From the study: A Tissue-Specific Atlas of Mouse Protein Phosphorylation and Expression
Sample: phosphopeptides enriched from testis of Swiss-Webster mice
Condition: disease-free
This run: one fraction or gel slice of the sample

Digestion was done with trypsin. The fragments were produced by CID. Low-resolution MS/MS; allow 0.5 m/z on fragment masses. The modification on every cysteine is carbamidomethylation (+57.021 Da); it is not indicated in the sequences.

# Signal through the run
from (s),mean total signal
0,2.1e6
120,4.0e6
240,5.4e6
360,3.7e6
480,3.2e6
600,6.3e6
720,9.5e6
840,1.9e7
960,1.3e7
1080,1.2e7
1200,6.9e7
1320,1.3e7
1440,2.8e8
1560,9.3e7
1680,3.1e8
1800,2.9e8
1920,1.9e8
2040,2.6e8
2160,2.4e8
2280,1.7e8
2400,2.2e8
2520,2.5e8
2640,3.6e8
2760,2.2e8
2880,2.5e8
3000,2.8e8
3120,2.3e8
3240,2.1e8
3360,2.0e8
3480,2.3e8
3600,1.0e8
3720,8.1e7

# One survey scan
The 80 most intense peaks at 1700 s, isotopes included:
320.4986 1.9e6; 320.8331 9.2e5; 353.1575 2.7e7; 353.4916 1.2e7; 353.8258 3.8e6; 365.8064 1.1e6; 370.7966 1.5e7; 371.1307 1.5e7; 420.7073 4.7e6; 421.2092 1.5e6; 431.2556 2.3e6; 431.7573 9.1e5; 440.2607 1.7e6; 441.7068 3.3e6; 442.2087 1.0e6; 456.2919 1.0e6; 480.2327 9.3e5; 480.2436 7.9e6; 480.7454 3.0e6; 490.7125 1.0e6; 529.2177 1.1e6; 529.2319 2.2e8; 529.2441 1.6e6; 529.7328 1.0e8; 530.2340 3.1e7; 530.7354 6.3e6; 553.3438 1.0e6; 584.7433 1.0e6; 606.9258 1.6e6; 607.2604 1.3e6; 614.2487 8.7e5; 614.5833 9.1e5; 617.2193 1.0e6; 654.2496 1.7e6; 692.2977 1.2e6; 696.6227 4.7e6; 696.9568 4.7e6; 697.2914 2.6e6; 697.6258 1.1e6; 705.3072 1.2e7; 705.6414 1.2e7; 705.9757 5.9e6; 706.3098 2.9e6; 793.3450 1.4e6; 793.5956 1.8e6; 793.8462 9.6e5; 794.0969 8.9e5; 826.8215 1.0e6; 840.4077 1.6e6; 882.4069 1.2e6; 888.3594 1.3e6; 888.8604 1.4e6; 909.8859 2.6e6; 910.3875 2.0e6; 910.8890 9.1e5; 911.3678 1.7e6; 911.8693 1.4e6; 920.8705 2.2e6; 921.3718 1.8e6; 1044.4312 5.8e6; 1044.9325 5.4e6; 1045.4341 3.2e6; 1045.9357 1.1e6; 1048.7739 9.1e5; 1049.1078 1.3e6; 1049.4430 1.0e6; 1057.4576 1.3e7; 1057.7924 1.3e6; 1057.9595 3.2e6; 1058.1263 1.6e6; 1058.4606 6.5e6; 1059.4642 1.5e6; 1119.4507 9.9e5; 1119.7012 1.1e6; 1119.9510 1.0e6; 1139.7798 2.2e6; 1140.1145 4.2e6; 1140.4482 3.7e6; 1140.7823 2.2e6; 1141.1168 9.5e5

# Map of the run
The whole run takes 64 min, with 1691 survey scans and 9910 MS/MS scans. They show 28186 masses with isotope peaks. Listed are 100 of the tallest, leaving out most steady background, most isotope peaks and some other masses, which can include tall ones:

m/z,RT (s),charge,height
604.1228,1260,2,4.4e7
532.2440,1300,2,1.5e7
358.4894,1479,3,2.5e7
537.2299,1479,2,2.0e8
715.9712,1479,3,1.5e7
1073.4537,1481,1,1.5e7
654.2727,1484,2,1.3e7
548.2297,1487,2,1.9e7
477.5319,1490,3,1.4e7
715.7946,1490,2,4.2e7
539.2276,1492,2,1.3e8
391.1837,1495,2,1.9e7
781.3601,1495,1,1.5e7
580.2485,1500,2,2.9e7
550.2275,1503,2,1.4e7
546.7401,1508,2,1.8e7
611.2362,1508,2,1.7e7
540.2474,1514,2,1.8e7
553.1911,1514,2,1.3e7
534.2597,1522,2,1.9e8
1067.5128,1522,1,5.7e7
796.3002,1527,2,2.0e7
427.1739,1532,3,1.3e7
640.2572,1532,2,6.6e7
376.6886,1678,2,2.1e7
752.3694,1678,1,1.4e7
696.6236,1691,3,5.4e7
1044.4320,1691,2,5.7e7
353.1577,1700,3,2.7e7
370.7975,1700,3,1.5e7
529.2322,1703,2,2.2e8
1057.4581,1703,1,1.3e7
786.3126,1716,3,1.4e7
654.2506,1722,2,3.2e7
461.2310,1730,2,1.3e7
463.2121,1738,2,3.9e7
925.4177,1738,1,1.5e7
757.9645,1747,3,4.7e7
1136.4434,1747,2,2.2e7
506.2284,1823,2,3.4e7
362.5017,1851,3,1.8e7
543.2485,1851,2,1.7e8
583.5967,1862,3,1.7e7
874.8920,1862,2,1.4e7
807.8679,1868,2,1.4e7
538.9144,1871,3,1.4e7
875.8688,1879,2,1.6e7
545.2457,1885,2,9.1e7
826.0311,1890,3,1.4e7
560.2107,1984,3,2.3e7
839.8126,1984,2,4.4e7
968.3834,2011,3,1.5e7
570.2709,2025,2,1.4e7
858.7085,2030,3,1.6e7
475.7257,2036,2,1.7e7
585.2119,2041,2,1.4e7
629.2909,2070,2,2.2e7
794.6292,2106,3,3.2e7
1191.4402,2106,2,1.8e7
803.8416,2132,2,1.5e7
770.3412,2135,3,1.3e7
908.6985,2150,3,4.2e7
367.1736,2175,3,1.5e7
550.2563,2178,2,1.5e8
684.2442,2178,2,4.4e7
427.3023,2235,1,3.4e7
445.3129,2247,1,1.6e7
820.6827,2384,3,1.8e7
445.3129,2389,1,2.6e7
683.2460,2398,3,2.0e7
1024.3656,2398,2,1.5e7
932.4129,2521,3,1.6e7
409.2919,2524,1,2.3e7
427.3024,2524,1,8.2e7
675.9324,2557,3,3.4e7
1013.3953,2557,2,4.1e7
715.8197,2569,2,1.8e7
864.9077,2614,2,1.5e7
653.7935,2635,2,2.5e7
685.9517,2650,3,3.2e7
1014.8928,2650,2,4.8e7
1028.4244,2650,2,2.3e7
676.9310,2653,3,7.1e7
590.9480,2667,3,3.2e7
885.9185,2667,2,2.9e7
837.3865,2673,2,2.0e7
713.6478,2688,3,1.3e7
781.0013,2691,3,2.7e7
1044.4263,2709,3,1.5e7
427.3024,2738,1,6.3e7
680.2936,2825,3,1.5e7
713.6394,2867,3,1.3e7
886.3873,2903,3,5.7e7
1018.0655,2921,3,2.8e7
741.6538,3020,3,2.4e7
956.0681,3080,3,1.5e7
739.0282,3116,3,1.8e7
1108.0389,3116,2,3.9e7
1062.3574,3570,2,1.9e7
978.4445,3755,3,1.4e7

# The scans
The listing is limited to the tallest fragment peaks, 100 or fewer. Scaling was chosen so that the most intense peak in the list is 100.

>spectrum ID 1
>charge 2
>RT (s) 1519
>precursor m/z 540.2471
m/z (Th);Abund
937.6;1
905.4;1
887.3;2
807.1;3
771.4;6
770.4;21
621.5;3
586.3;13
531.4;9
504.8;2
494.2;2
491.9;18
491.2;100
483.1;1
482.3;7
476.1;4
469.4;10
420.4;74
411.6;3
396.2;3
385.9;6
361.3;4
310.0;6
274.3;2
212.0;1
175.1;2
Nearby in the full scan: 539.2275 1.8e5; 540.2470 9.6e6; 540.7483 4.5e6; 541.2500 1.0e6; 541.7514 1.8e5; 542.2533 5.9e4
Best match: AAS(+79.97)PSPQSVR
Conf.: very strong
Source protein: Serine/arginine repetitive matrix protein 1 (Srrm1, Q52KI8)
Peak annotations: {"p-H3PO4^2": 491.2, "y8-H3PO4^2": 420.4, "y7": 770.4, "y5": 586.3, "y8^2": 469.4, "p-H2O^2": 531.4, "y7 M+1": 771.4, "b3": 310.0, "y7^2": 385.9, "y3": 361.3, "b5-H2O": 476.1, "b5-H3PO4": 396.2, "b5": 494.2, "b9-H2O": 887.3, "y2": 274.3, "y1": 175.1, "b3-H3PO4": 212.0, "b9": 905.4}

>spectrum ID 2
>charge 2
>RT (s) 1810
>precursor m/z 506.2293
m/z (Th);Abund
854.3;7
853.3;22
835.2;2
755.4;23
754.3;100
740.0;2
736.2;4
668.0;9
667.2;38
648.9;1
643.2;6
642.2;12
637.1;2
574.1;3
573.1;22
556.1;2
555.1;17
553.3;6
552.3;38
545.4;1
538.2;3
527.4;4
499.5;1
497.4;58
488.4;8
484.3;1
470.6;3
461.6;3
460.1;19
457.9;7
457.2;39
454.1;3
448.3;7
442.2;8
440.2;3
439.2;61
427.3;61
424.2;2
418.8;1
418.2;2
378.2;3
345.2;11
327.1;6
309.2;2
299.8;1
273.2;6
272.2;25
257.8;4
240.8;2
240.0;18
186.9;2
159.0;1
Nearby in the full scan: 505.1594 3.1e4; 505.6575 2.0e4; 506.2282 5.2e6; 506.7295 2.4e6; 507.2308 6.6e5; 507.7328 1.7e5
Best match: ASVSDLS(+79.97)PR
Conf.: very strong
Source protein: Thyroid hormone receptor-associated protein 3 (Thrap3, Q569Z6)
Peak annotations: {"y6": 754.3, "y3": 439.2, "y7^2": 427.3, "p-H2O^2": 497.4, "p-H3PO4^2": 457.2, "y5": 667.2, "y4": 552.3, "y2": 272.2, "y7": 853.3, "b6": 573.1, "b5": 460.1, "b3-H2O": 240.0, "b6-H2O": 555.1, "b7-H3PO4": 642.2, "b4": 345.2, "y5 M+1": 668.0, "b5-H2O": 442.2, "y7 M+1": 854.3, "y4 M+1": 553.3, "b4-H2O": 327.1, "b7-H3PO4 M+1": 643.2, "y6-H2O": 736.2, "b6 M+1": 574.1, "y4-H3PO4": 454.1, "y8^2": 470.6, "y3 M+1": 440.2, "b6-H2O M+1": 556.1, "b2": 159.0}

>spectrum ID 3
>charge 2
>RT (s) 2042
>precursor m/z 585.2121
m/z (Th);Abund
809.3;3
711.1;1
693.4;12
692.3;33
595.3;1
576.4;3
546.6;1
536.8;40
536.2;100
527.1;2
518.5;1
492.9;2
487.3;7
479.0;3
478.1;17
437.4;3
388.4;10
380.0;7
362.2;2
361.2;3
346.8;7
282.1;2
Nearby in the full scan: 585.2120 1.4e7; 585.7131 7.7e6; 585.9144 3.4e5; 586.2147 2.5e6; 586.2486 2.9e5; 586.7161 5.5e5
Best match: S(+79.97)ET(+79.97)PPHWR
Conf.: very strong
Source protein: Peptidyl-prolyl cis-trans isomerase G (Ppig, A2AR02)
Peak annotations: {"p-H3PO4^2": 536.2, "y5": 692.3, "b3": 478.1, "y5 M+1": 693.4, "y6-H3PO4^2": 388.4, "y5^2": 346.8, "b3-H3PO4": 380.0, "y6^2": 437.4, "y2": 361.2, "b3 M+1": 479.0, "p-H2O^2": 576.4, "b6": 809.3}

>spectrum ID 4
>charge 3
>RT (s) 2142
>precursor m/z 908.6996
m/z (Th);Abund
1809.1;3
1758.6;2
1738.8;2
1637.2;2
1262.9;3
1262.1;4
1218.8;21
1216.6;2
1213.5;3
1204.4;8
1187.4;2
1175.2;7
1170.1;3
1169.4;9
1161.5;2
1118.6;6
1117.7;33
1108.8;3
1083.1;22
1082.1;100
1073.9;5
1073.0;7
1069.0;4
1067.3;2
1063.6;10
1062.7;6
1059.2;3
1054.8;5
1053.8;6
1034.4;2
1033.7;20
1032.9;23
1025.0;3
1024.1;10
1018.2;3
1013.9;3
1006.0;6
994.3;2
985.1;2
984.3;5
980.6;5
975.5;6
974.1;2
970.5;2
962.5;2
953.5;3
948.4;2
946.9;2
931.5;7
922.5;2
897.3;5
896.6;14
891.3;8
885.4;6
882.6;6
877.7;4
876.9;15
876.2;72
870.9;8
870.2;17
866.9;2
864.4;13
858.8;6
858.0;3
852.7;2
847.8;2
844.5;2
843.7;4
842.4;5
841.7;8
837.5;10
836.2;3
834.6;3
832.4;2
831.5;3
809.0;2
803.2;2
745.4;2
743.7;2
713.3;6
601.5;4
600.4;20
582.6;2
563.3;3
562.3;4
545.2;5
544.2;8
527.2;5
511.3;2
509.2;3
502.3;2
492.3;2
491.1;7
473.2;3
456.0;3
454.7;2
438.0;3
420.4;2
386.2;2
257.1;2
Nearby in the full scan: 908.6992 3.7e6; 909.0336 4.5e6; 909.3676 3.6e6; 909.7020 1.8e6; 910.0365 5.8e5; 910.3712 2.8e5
Best match: SNSSDAPGEESS(+79.97)S(+79.97)ETEKEIPVEQK
Conf.: very weak
Close rivals: SNSSDAPGEESS(+79.97)SET(+79.97)EKEIPVEQK (very weak); SNSSDAPGEES(+79.97)SS(+79.97)ETEKEIPVEQK (very weak); SNSSDAPGEESSS(+79.97)ET(+79.97)EKEIPVEQK (very weak)
The doubt is over which residue is modified.
Source protein: Nucleolar RNA helicase 2 (Ddx21, Q9JIK5), if the peptide is right
Peak annotations (best match): {"y18^2": 1082.1, "p-H3PO4^3": 876.2, "y19^2": 1117.7, "y18-H3PO4^2": 1032.9, "y21^2": 1218.8, "y5": 600.4, "y21-H3PO4^2": 1169.4, "y15-H3PO4^2": 891.3, "y22^3": 841.7, "b6-H2O": 544.2, "y20^2": 1175.2, "b5": 491.1, "y6": 713.3, "y7": 842.4, "b6": 562.3, "y5 M+1": 601.5, "y22^2": 1262.1, "b19-H3PO4^2": 1013.9, "b5-H2O": 473.2, "y8-NH3": 953.5, "y2-H2O": 257.1, "b5 M+1": 492.3, "y8": 970.5}

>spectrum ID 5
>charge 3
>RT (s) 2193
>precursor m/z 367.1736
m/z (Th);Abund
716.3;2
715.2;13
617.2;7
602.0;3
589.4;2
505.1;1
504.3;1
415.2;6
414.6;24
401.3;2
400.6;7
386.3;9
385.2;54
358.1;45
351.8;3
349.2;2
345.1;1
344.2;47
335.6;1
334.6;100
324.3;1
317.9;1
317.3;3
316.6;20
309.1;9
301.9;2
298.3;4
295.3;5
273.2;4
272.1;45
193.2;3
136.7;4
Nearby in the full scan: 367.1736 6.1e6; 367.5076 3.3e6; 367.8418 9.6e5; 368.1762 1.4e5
Best match: S(+79.97)RT(+79.97)PLLPR
Conf.: very strong
Source protein: Serine/arginine repetitive matrix protein 2 (Srrm2, Q8BTI8)
Peak annotations: {"p-H3PO4^3": 334.6, "y3": 385.2, "y2": 272.1, "b5^2": 358.1, "b6^2 or b7-H3PO4^2": 414.6, "b5": 715.2, "y3 M+1": 386.3, "b5-H3PO4^2": 309.1, "b5-H3PO4": 617.2, "y5^2": 298.3, "y2^2": 136.7, "y3^2": 193.2, "b4": 602.0, "b5-H2O^2": 349.2, "b5 M+1": 716.3}

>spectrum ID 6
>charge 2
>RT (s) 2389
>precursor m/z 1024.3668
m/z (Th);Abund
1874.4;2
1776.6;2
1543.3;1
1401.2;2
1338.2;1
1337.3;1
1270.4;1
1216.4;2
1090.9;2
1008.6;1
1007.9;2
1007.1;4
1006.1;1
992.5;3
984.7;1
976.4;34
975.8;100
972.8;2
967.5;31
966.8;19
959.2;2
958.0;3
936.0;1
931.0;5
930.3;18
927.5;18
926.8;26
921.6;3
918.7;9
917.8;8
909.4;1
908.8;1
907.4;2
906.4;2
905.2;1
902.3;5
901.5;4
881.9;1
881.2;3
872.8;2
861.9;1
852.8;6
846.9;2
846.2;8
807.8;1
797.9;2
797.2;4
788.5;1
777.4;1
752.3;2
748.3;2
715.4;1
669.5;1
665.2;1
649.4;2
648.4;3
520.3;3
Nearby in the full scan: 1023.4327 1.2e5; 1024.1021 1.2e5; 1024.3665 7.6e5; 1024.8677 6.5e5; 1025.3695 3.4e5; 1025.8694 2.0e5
Best match: DLEFCS(+79.97)T(+79.97)EEEKETDR
Conf.: very strong
Source protein: La-related protein 7 (Larp7, Q05CL8)
Peak annotations: {"p-H3PO4^2": 975.8, "y14^2": 966.8, "y14-H3PO4^2": 917.8, "y12^2": 846.2, "y12-H3PO4^2": 797.2, "y13-H2O^2": 901.5, "y5": 648.4, "y14-H2O^2": 958.0, "y4": 520.3, "y9": 1216.4, "y5 M+1": 649.4}

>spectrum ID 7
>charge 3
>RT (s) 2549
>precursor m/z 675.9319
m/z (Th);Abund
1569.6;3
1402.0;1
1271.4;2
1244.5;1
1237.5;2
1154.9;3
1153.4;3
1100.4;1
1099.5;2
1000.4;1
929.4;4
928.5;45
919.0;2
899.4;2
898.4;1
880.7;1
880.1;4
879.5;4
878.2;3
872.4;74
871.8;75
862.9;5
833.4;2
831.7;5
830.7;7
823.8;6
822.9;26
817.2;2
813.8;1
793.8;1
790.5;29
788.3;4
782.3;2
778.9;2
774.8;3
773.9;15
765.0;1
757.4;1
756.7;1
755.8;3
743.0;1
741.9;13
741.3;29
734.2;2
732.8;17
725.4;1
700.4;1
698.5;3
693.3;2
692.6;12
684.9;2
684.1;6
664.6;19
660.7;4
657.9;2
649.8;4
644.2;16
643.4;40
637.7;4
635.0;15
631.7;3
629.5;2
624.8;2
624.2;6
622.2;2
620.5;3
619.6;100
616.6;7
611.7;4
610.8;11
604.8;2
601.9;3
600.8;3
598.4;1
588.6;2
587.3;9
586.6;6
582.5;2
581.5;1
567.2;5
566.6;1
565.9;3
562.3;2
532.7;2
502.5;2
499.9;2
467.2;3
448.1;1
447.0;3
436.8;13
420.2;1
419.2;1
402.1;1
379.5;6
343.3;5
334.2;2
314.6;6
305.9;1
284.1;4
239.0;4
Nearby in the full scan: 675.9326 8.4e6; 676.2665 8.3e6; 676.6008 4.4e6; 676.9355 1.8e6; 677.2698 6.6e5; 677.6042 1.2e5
Best match: GLLYDS(+79.97)S(+79.97)EEDEERPAR
Conf.: very strong
Source protein: DNA replication licensing factor MCM2 (Mcm2, P97310)
Peak annotations: {"y14^3": 619.6, "y13^2": 871.8, "y7": 872.4, "y14^2": 928.5, "p-H3PO4^3": 643.4, "y12-H3PO4^2": 741.3, "y12^2": 790.5, "y13-H3PO4^2": 822.9, "y11^2": 732.8, "b10^2": 635.0, "y7^2": 436.8, "y3": 343.3, "b3": 284.1, "y14-H3PO4^2": 879.5, "y9^2": 565.9, "b7-H2O": 878.2}

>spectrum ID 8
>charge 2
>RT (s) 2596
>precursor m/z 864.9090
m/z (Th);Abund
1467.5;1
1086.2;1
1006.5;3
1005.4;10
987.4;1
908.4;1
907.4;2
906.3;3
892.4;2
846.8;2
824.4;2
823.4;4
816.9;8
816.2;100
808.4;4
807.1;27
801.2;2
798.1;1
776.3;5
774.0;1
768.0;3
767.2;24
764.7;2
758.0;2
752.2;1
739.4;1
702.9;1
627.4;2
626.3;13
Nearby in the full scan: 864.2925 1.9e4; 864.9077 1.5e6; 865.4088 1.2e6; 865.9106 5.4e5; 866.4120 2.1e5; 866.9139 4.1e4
Best match: LLRSS(+79.97)ADS(+79.97)LPGPISR
Conf.: weak
Close rivals: LLRS(+79.97)SADS(+79.97)LPGPISR (weak)
The doubt is over which residue is modified.
Source protein: Nuclear receptor coactivator 5 (Ncoa5, Q91W39)
Peak annotations (best match): {"p-H3PO4^2": 816.2, "y6": 626.3, "b9-H3PO4": 1005.4, "b7": 823.4, "y8": 906.3, "b9-H3PO4 M+1": 1006.5, "y6 M+1": 627.4, "b7 M+1": 824.4, "y8 M+1": 907.4, "b8-H3PO4": 892.4}

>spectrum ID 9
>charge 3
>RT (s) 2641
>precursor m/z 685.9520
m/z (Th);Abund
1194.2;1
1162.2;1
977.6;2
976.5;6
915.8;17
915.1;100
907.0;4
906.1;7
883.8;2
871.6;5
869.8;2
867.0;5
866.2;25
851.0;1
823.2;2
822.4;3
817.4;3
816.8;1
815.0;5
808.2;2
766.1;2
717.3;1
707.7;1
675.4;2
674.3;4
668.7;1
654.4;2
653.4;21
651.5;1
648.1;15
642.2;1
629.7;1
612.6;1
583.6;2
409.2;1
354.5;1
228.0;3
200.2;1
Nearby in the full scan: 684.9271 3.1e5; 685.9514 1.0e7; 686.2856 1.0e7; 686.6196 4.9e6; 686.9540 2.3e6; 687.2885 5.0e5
Best match: NISLS(+79.97)S(+79.97)EEEAEGLAGHPR
Conf.: strong
Source protein: Rab-like protein 6 (Rabl6, Q5U3K5)
Peak annotations: {"y16^2": 915.1, "y16-H3PO4^2": 866.2, "p-H3PO4^3": 653.4, "y12^2 or y17^3": 648.1, "y16-H2O^2": 906.1, "y14^2": 815.0, "y15^2": 871.6, "b2": 228.0, "y15-H3PO4^2": 822.4}

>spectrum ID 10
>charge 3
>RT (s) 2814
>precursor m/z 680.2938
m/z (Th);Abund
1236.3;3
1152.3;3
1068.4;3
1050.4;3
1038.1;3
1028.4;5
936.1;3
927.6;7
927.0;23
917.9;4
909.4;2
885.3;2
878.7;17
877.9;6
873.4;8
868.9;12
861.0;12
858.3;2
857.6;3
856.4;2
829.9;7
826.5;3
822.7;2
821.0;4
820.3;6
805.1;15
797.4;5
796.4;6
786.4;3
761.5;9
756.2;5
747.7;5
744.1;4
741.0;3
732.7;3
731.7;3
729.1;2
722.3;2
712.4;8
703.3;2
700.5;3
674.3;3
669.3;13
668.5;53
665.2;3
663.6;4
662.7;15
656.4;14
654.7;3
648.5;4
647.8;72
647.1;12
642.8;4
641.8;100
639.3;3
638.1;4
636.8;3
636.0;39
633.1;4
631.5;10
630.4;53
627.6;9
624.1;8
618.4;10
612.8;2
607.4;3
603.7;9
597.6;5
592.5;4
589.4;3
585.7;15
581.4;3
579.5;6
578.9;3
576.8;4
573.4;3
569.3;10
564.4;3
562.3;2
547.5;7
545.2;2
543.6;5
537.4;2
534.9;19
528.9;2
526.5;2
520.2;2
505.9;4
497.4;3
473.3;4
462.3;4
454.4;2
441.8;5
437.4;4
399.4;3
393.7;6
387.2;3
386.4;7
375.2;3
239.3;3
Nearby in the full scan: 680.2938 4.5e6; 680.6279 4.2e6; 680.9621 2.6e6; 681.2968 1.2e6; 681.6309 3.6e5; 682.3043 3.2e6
Best match: WPFSGKTS(+79.97)PSSS(+79.97)PASLSR
Conf.: strong
Close rivals: WPFSGKTS(+79.97)PSS(+79.97)SPASLSR (very weak)
The doubt is over which residue is modified.
Source protein: Choline-phosphate cytidylyltransferase A (Pcyt1a, P49586)
Peak annotations (best match): {"p-H3PO4^3": 647.8, "y12^2": 668.5, "y6": 630.4, "y17^2": 927.0, "y10^2 or b9^2": 534.9, "y16^2": 878.7, "y15^2": 805.1, "b12-H3PO4^2": 656.4, "y11^2 or y17^3": 618.4, "y6 M+1": 631.5, "y11-H3PO4^2 or b10-H2O^2": 569.3, "y14^2": 761.5, "y14-H3PO4^2": 712.4, "b8-H3PO4 or y9-H3PO4": 873.4, "y4": 462.3, "y3": 375.2, "b6": 703.3}

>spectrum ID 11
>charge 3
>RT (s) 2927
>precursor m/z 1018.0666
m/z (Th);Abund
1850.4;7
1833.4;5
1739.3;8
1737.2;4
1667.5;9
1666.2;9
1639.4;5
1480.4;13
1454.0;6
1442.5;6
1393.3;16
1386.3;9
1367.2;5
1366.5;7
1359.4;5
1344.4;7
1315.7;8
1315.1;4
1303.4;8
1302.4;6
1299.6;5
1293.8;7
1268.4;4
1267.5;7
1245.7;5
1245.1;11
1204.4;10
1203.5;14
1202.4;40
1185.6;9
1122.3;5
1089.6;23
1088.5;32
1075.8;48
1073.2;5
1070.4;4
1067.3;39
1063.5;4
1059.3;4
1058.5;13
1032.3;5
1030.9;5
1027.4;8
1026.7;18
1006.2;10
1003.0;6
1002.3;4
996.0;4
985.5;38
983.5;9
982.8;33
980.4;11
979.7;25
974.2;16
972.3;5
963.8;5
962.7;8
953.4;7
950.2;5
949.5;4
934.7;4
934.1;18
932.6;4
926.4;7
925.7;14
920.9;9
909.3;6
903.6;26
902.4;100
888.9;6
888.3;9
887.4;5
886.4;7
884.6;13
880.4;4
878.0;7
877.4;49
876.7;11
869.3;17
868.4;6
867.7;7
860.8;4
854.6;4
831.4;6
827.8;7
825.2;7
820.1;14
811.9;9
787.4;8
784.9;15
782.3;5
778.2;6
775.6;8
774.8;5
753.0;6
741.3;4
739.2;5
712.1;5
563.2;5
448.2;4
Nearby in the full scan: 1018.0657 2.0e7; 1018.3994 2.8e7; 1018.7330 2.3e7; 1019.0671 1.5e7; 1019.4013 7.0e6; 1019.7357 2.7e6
Best match: LHGGFDS(+79.97)DCS(+79.97)EDGEALNGEPELDLTSK
Conf.: very strong
Source protein: GTP-binding protein 1 (Gtpbp1, O08582)
Peak annotations: {"y8": 902.4, "b19^2": 1075.8, "y11": 1202.4, "b19-H2O^2 or b19-NH3^2": 1067.3, "p-H3PO4^3": 985.5, "b17^2": 982.8, "y10": 1088.5, "y8 M+1": 903.6, "y10 M+1": 1089.6, "b17-H3PO4^2": 934.1, "b19-H3PO4^2": 1026.7, "b15^2": 869.3, "b14-H3PO4^2": 784.9, "y11 M+1": 1203.5, "b15-H3PO4^2": 820.1, "b16^2": 925.7, "b12": 1480.4, "b16-H3PO4^2": 876.7, "y26^3": 980.4, "y11-NH3": 1185.6, "b14": 1666.2, "b23^2": 1303.4, "y12": 1315.7, "b11-H3PO4": 1267.5, "y23^2": 1344.4, "b16": 1850.4, "b8": 909.3, "y5": 563.2, "b24^2": 1359.4, "y4": 448.2, "y10-H2O": 1070.4, "b11-H3PO4 M+1": 1268.4}

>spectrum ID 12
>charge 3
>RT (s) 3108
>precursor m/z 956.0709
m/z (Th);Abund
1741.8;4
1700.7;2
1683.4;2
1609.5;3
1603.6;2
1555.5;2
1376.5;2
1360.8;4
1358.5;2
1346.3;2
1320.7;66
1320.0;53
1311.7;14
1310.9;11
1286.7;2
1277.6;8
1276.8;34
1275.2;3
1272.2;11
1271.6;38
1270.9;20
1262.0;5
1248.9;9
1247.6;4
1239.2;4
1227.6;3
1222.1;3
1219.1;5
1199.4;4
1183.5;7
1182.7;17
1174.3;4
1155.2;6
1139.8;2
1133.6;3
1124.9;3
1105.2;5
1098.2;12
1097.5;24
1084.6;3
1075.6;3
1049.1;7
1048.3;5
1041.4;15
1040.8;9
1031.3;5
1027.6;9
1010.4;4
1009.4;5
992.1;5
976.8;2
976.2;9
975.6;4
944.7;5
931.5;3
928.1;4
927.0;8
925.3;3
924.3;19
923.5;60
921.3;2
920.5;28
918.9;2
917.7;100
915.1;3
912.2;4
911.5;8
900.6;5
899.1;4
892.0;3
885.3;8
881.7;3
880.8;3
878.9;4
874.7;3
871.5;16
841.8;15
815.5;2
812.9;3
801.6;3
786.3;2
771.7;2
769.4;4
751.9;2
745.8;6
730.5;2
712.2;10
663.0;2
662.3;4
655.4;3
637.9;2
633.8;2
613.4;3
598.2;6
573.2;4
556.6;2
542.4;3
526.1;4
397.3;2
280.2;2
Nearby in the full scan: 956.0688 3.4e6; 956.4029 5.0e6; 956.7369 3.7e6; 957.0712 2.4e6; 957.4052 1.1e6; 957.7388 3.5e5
Best match: VQSGMGLILQGYES(+79.97)GS(+79.97)EEEGEIHEK
Conf.: strong
Source protein: Serine/threonine-protein kinase PRP4 homolog (Prp4k, Q61136)
Peak annotations: {"p-H3PO4^3": 923.5, "y23^2": 1320.0, "y22^2": 1276.8, "y15^2": 920.5, "y18^2 or b20-H2O^2": 1097.5, "y23-H3PO4^2": 1270.9, "y20^2": 1182.7, "y15-H3PO4^2 or a9": 871.5, "b24-H3PO4^2 or y23-NH3^2": 1311.7, "y6": 712.2, "y17^2": 1040.8, "b10": 1027.6, "y12^2": 745.8, "y19-H3PO4^2": 1105.2, "y17-H3PO4^2": 992.1, "y15-H3PO4": 1741.8, "b8-NH3": 769.4, "b11": 1084.6, "y20-H3PO4^2": 1133.6, "y14^2": 892.0, "y11-H3PO4^2": 613.4, "b8": 786.3, "b15-H3PO4^2": 751.9}

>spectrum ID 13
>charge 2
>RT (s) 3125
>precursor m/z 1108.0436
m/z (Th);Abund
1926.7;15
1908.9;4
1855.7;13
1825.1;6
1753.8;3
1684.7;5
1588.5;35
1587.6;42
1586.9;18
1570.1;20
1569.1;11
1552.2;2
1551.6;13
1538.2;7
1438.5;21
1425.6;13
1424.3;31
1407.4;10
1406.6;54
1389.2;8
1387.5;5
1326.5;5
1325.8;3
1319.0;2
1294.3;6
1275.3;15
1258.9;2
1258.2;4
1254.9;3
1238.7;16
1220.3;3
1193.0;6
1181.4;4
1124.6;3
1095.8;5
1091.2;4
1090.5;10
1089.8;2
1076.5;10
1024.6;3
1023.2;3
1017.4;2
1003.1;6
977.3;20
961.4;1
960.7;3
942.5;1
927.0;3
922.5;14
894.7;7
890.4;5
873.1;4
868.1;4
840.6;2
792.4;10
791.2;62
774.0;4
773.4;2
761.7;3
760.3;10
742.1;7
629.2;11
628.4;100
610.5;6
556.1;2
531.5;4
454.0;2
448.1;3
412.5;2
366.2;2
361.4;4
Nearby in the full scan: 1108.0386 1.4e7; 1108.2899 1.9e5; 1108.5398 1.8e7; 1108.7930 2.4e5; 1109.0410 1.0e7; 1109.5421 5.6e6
Best match: DLYANTVLSGGTTMYPGIADR
Conf.: weak
Close rivals: DLYANTVLSGGTTMYPGLADR (weak)
Mass alone cannot separate the I and L versions.
Source protein: Actin, cytoplasmic 1 (Actb, P60710) (or a close relative)
Peak annotations (best match): {"y6": 628.4, "y7": 791.2, "b14-H2O": 1406.6, "b15": 1587.6, "b15 M+1": 1588.5, "b14": 1424.3, "y14": 1438.5, "b9": 977.3, "y12": 1238.7, "b13-H2O": 1275.3, "y8": 922.5, "y6 M+1": 629.2, "b7-NH3 or y15-H2O^2": 760.3, "b8": 890.4, "b16": 1684.7, "b11": 1091.2, "y11": 1181.4, "b8-NH3": 873.1, "b19-NH3": 1908.9, "y9": 1023.2, "y12-H2O": 1220.3, "b10-NH3": 1017.4}

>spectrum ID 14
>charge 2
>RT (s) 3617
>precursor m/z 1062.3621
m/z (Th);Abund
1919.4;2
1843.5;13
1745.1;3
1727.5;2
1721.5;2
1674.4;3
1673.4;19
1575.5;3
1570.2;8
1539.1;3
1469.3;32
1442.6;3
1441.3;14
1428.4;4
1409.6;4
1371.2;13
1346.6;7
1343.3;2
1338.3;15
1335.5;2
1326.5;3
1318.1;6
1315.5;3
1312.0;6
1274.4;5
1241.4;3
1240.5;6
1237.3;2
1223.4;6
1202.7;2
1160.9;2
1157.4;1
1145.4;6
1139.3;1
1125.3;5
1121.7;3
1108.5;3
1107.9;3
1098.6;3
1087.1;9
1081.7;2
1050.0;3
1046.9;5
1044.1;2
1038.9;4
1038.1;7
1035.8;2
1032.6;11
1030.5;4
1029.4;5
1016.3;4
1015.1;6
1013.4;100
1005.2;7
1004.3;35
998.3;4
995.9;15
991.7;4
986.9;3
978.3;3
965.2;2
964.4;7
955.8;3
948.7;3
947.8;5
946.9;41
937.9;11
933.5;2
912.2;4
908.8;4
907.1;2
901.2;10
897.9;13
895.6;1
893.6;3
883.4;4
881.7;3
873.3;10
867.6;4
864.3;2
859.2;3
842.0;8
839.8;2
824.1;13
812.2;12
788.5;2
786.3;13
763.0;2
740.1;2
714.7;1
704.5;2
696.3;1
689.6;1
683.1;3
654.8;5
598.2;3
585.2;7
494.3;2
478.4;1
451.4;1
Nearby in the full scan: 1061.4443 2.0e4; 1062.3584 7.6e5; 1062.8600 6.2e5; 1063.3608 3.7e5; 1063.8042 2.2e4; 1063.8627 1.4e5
Best match: KEES(+79.97)EES(+79.97)EDDMGFGLFD
Conf.: very strong
Source protein: Large ribosomal subunit protein P1 (Rplp1, P47955)
Peak annotations: {"p-H3PO4^2": 1013.4, "b16-H3PO4^2": 946.9, "b11": 1469.3, "b13": 1673.4, "b16^2": 995.9, "b10": 1338.3, "y12": 1441.3, "b15": 1843.5, "y7": 786.3, "b11-H3PO4": 1371.2, "b6": 812.2, "y8": 901.2, "b15-H3PO4^2": 873.3, "b5-H3PO4": 585.2, "b9": 1223.4, "y10": 1145.4, "b10-H3PO4": 1240.5, "b9-H3PO4": 1125.3, "y8-H2O": 883.4, "y9-H2O": 998.3, "b12-H3PO4": 1428.4, "b13-H3PO4": 1575.5, "b13 M+1": 1674.4, "b10-H3PO4 M+1": 1241.4, "y5": 598.2, "b5": 683.1, "y12-H3PO4": 1343.3}

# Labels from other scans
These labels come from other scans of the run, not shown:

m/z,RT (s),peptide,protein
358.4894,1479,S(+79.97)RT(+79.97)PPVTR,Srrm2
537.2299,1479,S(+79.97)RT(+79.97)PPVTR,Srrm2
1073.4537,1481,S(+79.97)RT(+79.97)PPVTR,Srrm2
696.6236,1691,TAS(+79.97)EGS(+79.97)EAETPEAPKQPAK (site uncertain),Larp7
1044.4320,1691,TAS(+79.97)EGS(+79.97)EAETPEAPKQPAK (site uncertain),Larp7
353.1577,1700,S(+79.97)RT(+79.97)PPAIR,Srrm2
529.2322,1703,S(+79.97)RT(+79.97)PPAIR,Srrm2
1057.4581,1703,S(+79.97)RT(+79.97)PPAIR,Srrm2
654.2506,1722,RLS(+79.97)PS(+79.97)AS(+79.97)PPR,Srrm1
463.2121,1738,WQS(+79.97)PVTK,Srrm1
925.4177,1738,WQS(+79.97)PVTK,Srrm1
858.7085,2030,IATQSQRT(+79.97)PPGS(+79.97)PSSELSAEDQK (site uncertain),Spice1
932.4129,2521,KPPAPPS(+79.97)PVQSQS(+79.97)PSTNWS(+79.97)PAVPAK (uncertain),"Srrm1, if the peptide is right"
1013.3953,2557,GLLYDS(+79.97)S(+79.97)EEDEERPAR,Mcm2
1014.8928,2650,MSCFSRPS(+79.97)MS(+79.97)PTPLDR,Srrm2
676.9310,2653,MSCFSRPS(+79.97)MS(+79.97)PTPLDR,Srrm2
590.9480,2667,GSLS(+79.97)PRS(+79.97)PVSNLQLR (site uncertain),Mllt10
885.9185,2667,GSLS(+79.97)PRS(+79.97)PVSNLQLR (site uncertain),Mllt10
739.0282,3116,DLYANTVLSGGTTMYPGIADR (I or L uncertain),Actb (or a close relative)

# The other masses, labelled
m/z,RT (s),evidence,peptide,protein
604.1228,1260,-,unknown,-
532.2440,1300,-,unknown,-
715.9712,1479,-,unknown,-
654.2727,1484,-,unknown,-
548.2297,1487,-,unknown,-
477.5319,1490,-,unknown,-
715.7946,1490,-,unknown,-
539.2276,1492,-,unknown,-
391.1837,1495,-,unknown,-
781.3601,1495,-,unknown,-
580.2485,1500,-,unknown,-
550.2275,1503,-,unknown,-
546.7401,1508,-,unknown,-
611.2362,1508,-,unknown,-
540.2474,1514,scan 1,AAS(+79.97)PSPQSVR,Srrm1
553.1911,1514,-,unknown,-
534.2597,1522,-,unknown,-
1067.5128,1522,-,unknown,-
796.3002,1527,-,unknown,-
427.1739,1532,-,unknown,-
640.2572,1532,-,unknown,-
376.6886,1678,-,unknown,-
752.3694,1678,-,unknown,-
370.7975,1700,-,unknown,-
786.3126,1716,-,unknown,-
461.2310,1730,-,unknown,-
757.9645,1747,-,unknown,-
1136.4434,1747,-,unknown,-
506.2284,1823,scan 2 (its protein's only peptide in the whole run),ASVSDLS(+79.97)PR,Thrap3 (rests on one peptide)
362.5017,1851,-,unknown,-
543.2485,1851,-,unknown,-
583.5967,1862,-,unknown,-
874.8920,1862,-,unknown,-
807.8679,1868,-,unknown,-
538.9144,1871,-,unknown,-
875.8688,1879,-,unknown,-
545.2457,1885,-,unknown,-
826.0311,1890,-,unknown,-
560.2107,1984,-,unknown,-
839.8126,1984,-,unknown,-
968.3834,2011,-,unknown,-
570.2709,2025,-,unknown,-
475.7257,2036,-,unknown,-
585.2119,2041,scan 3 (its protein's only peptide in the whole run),S(+79.97)ET(+79.97)PPHWR,Ppig (rests on one peptide)
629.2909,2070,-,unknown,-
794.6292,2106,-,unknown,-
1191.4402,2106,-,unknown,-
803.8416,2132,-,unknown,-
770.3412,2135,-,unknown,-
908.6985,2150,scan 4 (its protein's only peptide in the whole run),SNSSDAPGEESS(+79.97)S(+79.97)ETEKEIPVEQK (only a guess),"Ddx21, if the peptide is right (rests on one peptide)"
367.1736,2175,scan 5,S(+79.97)RT(+79.97)PLLPR,Srrm2
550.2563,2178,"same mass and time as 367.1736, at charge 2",S(+79.97)RT(+79.97)PLLPR,Srrm2
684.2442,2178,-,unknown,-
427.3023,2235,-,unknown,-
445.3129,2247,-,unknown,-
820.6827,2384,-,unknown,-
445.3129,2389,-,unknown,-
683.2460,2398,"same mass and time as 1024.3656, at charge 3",DLEFCS(+79.97)T(+79.97)EEEKETDR,Larp7
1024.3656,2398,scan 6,DLEFCS(+79.97)T(+79.97)EEEKETDR,Larp7
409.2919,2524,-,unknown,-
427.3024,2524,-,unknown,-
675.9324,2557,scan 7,GLLYDS(+79.97)S(+79.97)EEDEERPAR,Mcm2
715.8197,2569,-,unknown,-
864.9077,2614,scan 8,LLRSS(+79.97)ADS(+79.97)LPGPISR (site uncertain),Ncoa5
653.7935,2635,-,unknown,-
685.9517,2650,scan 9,NISLS(+79.97)S(+79.97)EEEAEGLAGHPR,Rabl6
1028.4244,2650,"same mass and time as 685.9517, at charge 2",NISLS(+79.97)S(+79.97)EEEAEGLAGHPR,Rabl6
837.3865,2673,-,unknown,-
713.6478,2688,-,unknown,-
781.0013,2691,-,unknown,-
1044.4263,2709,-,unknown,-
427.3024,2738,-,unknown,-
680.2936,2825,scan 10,WPFSGKTS(+79.97)PSSS(+79.97)PASLSR (site uncertain),Pcyt1a
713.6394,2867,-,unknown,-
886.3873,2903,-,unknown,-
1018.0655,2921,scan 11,LHGGFDS(+79.97)DCS(+79.97)EDGEALNGEPELDLTSK,Gtpbp1
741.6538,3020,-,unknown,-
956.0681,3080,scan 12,VQSGMGLILQGYES(+79.97)GS(+79.97)EEEGEIHEK,Prp4k
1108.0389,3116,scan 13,DLYANTVLSGGTTMYPGIADR (I or L uncertain),Actb (or a close relative)
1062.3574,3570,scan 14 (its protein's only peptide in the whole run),KEES(+79.97)EES(+79.97)EDDMGFGLFD,Rplp1 (rests on one peptide)
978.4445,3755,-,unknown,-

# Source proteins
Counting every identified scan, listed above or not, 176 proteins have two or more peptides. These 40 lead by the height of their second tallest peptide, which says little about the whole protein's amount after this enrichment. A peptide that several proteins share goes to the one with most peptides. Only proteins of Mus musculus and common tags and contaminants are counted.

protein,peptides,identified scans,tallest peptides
"Serine/arginine repetitive matrix protein 2 (Srrm2, Q8BTI8)",23,77,1.5e8 7.1e7 2.7e7
"Serine/arginine repetitive matrix protein 1 (Srrm1, Q52KI8)",12,37,3.9e7 3.2e7 1.8e7
"GTP-binding protein 1 (Gtpbp1, O08582)",3,12,5.7e7 2.8e7 9.6e5
"La-related protein 7 (Larp7, Q05CL8)",2,6,5.4e7 2.0e7
"Histone acetyltransferase KAT7 (Kat7, Q5SVQ0)",2,2,1.0e7 8.8e6
"La-related protein 1 (Larp1, Q6ZQ58)",3,8,7.6e6 7.1e6 5.6e5
"Actin, cytoplasmic 1 (Actb, P60710) (or a close relative)",5,20,3.9e7 6.7e6 3.1e6
"Prostaglandin E synthase 3 (Ptges3, Q9R0Q7)",4,7,6.4e6 5.6e6 7.1e5
"Large ribosomal subunit protein P2 (Rplp2, P99027)",2,10,5.9e6 5.3e6
"Nucleolar protein 8 (Nol8, Q3UHX0)",2,5,4.6e6 4.4e6
"BUD13 homolog (Bud13, Q8R149)",6,18,4.2e6 3.9e6 1.5e6
"Protein PML (Pml, Q60953)",2,3,4.8e6 3.9e6
"Choline-phosphate cytidylyltransferase A (Pcyt1a, P49586)",3,5,1.5e7 3.6e6 0
"Cyclin-dependent kinase 1 (Cdk1, P11440)",2,3,3.8e6 3.5e6
"Myosin-11 (Myh11, O08638)",3,4,3.2e6 2.7e6 1.2e6
"Serine/threonine-protein kinase PRP4 homolog (Prp4k, Q61136)",3,13,1.5e7 2.5e6 2.5e6
"Zinc finger protein 318 (Znf318, Q99PP2)",2,3,2.7e6 2.4e6
"Splicing factor, arginine/serine-rich 19 (Scaf1, Q5U4C3)",4,11,2.9e6 2.3e6 0
"3-ketoacyl-CoA thiolase, mitochondrial (Acaa2, Q8BWT1)",2,5,3.2e6 1.8e6
"Apoptotic chromatin condensation inducer in the nucleus (Acin1, Q9JIX8)",4,9,1.4e6 1.4e6 0
"Microtubule cross-linking factor 1 (Mtcl1, Q3UHU5)",3,4,2.7e6 1.3e6 0
"Hsp90 co-chaperone Cdc37 (Cdc37, Q61081)",2,7,1.8e6 1.2e6
"Arginine-glutamic acid dipeptide repeats protein (Rere, Q80TZ9)",2,3,2.2e6 1.2e6
"Y-box-binding protein 2 (Ybx2, Q9Z2C8)",2,9,4.9e6 1.1e6
"Large ribosomal subunit protein uL10 (Rplp0, P14869)",3,8,5.0e6 1.1e6 9.4e5
"Zinc finger CCCH domain-containing protein 13 (Zc3h13, E9Q784)",4,5,2.4e6 1.1e6 5.3e4
"Calcium-regulated heat stable protein 1 (Carhsp1, Q9CR86)",2,4,7.8e6 1.1e6
"Acetyl-CoA acetyltransferase, mitochondrial (Acat1, Q8QZT1)",2,3,1.0e6 9.6e5
"Elongation factor 1-alpha 1 (Eef1a1, P10126)",2,2,1.5e6 9.3e5
"T-complex protein 1 subunit alpha (Tcp1, P11983)",3,5,2.9e6 9.0e5 3.9e5
"F-box/WD repeat-containing protein 9 (Fbxw9, F8VPX2)",3,5,1.1e6 8.8e5 5.9e5
"Synaptonemal complex protein 2 (Sycp2, Q9CUU3)",6,12,1.2e6 8.4e5 3.3e5
"Transcriptional repressor p66 alpha (Gatad2a, Q8CHY6)",2,8,4.8e6 8.2e5
"Pyruvate kinase PKM (Pkm, P52480)",3,6,6.5e6 7.9e5 3.5e4
"GAS2-like protein 1 (Gas2l1, Q8JZP9)",4,5,5.7e6 7.7e5 5.2e5
"B-cell CLL/lymphoma 9-like protein (Bcl9l, Q67FY2)",2,4,2.4e6 7.3e5
"Zinc finger CCCH domain-containing protein 18 (Zc3h18, Q0P678)",4,5,1.7e6 7.2e5 0
"Bcl-2-associated transcription factor 1 (Bclaf1, Q8K019)",5,8,3.5e6 6.9e5 2.6e5
"Rab-like protein 6 (Rabl6, Q5U3K5)",3,8,3.2e7 6.8e5 6.6e5
"Nuclear autoantigenic sperm protein (Nasp, Q99MD9)",2,3,6.8e5 6.8e5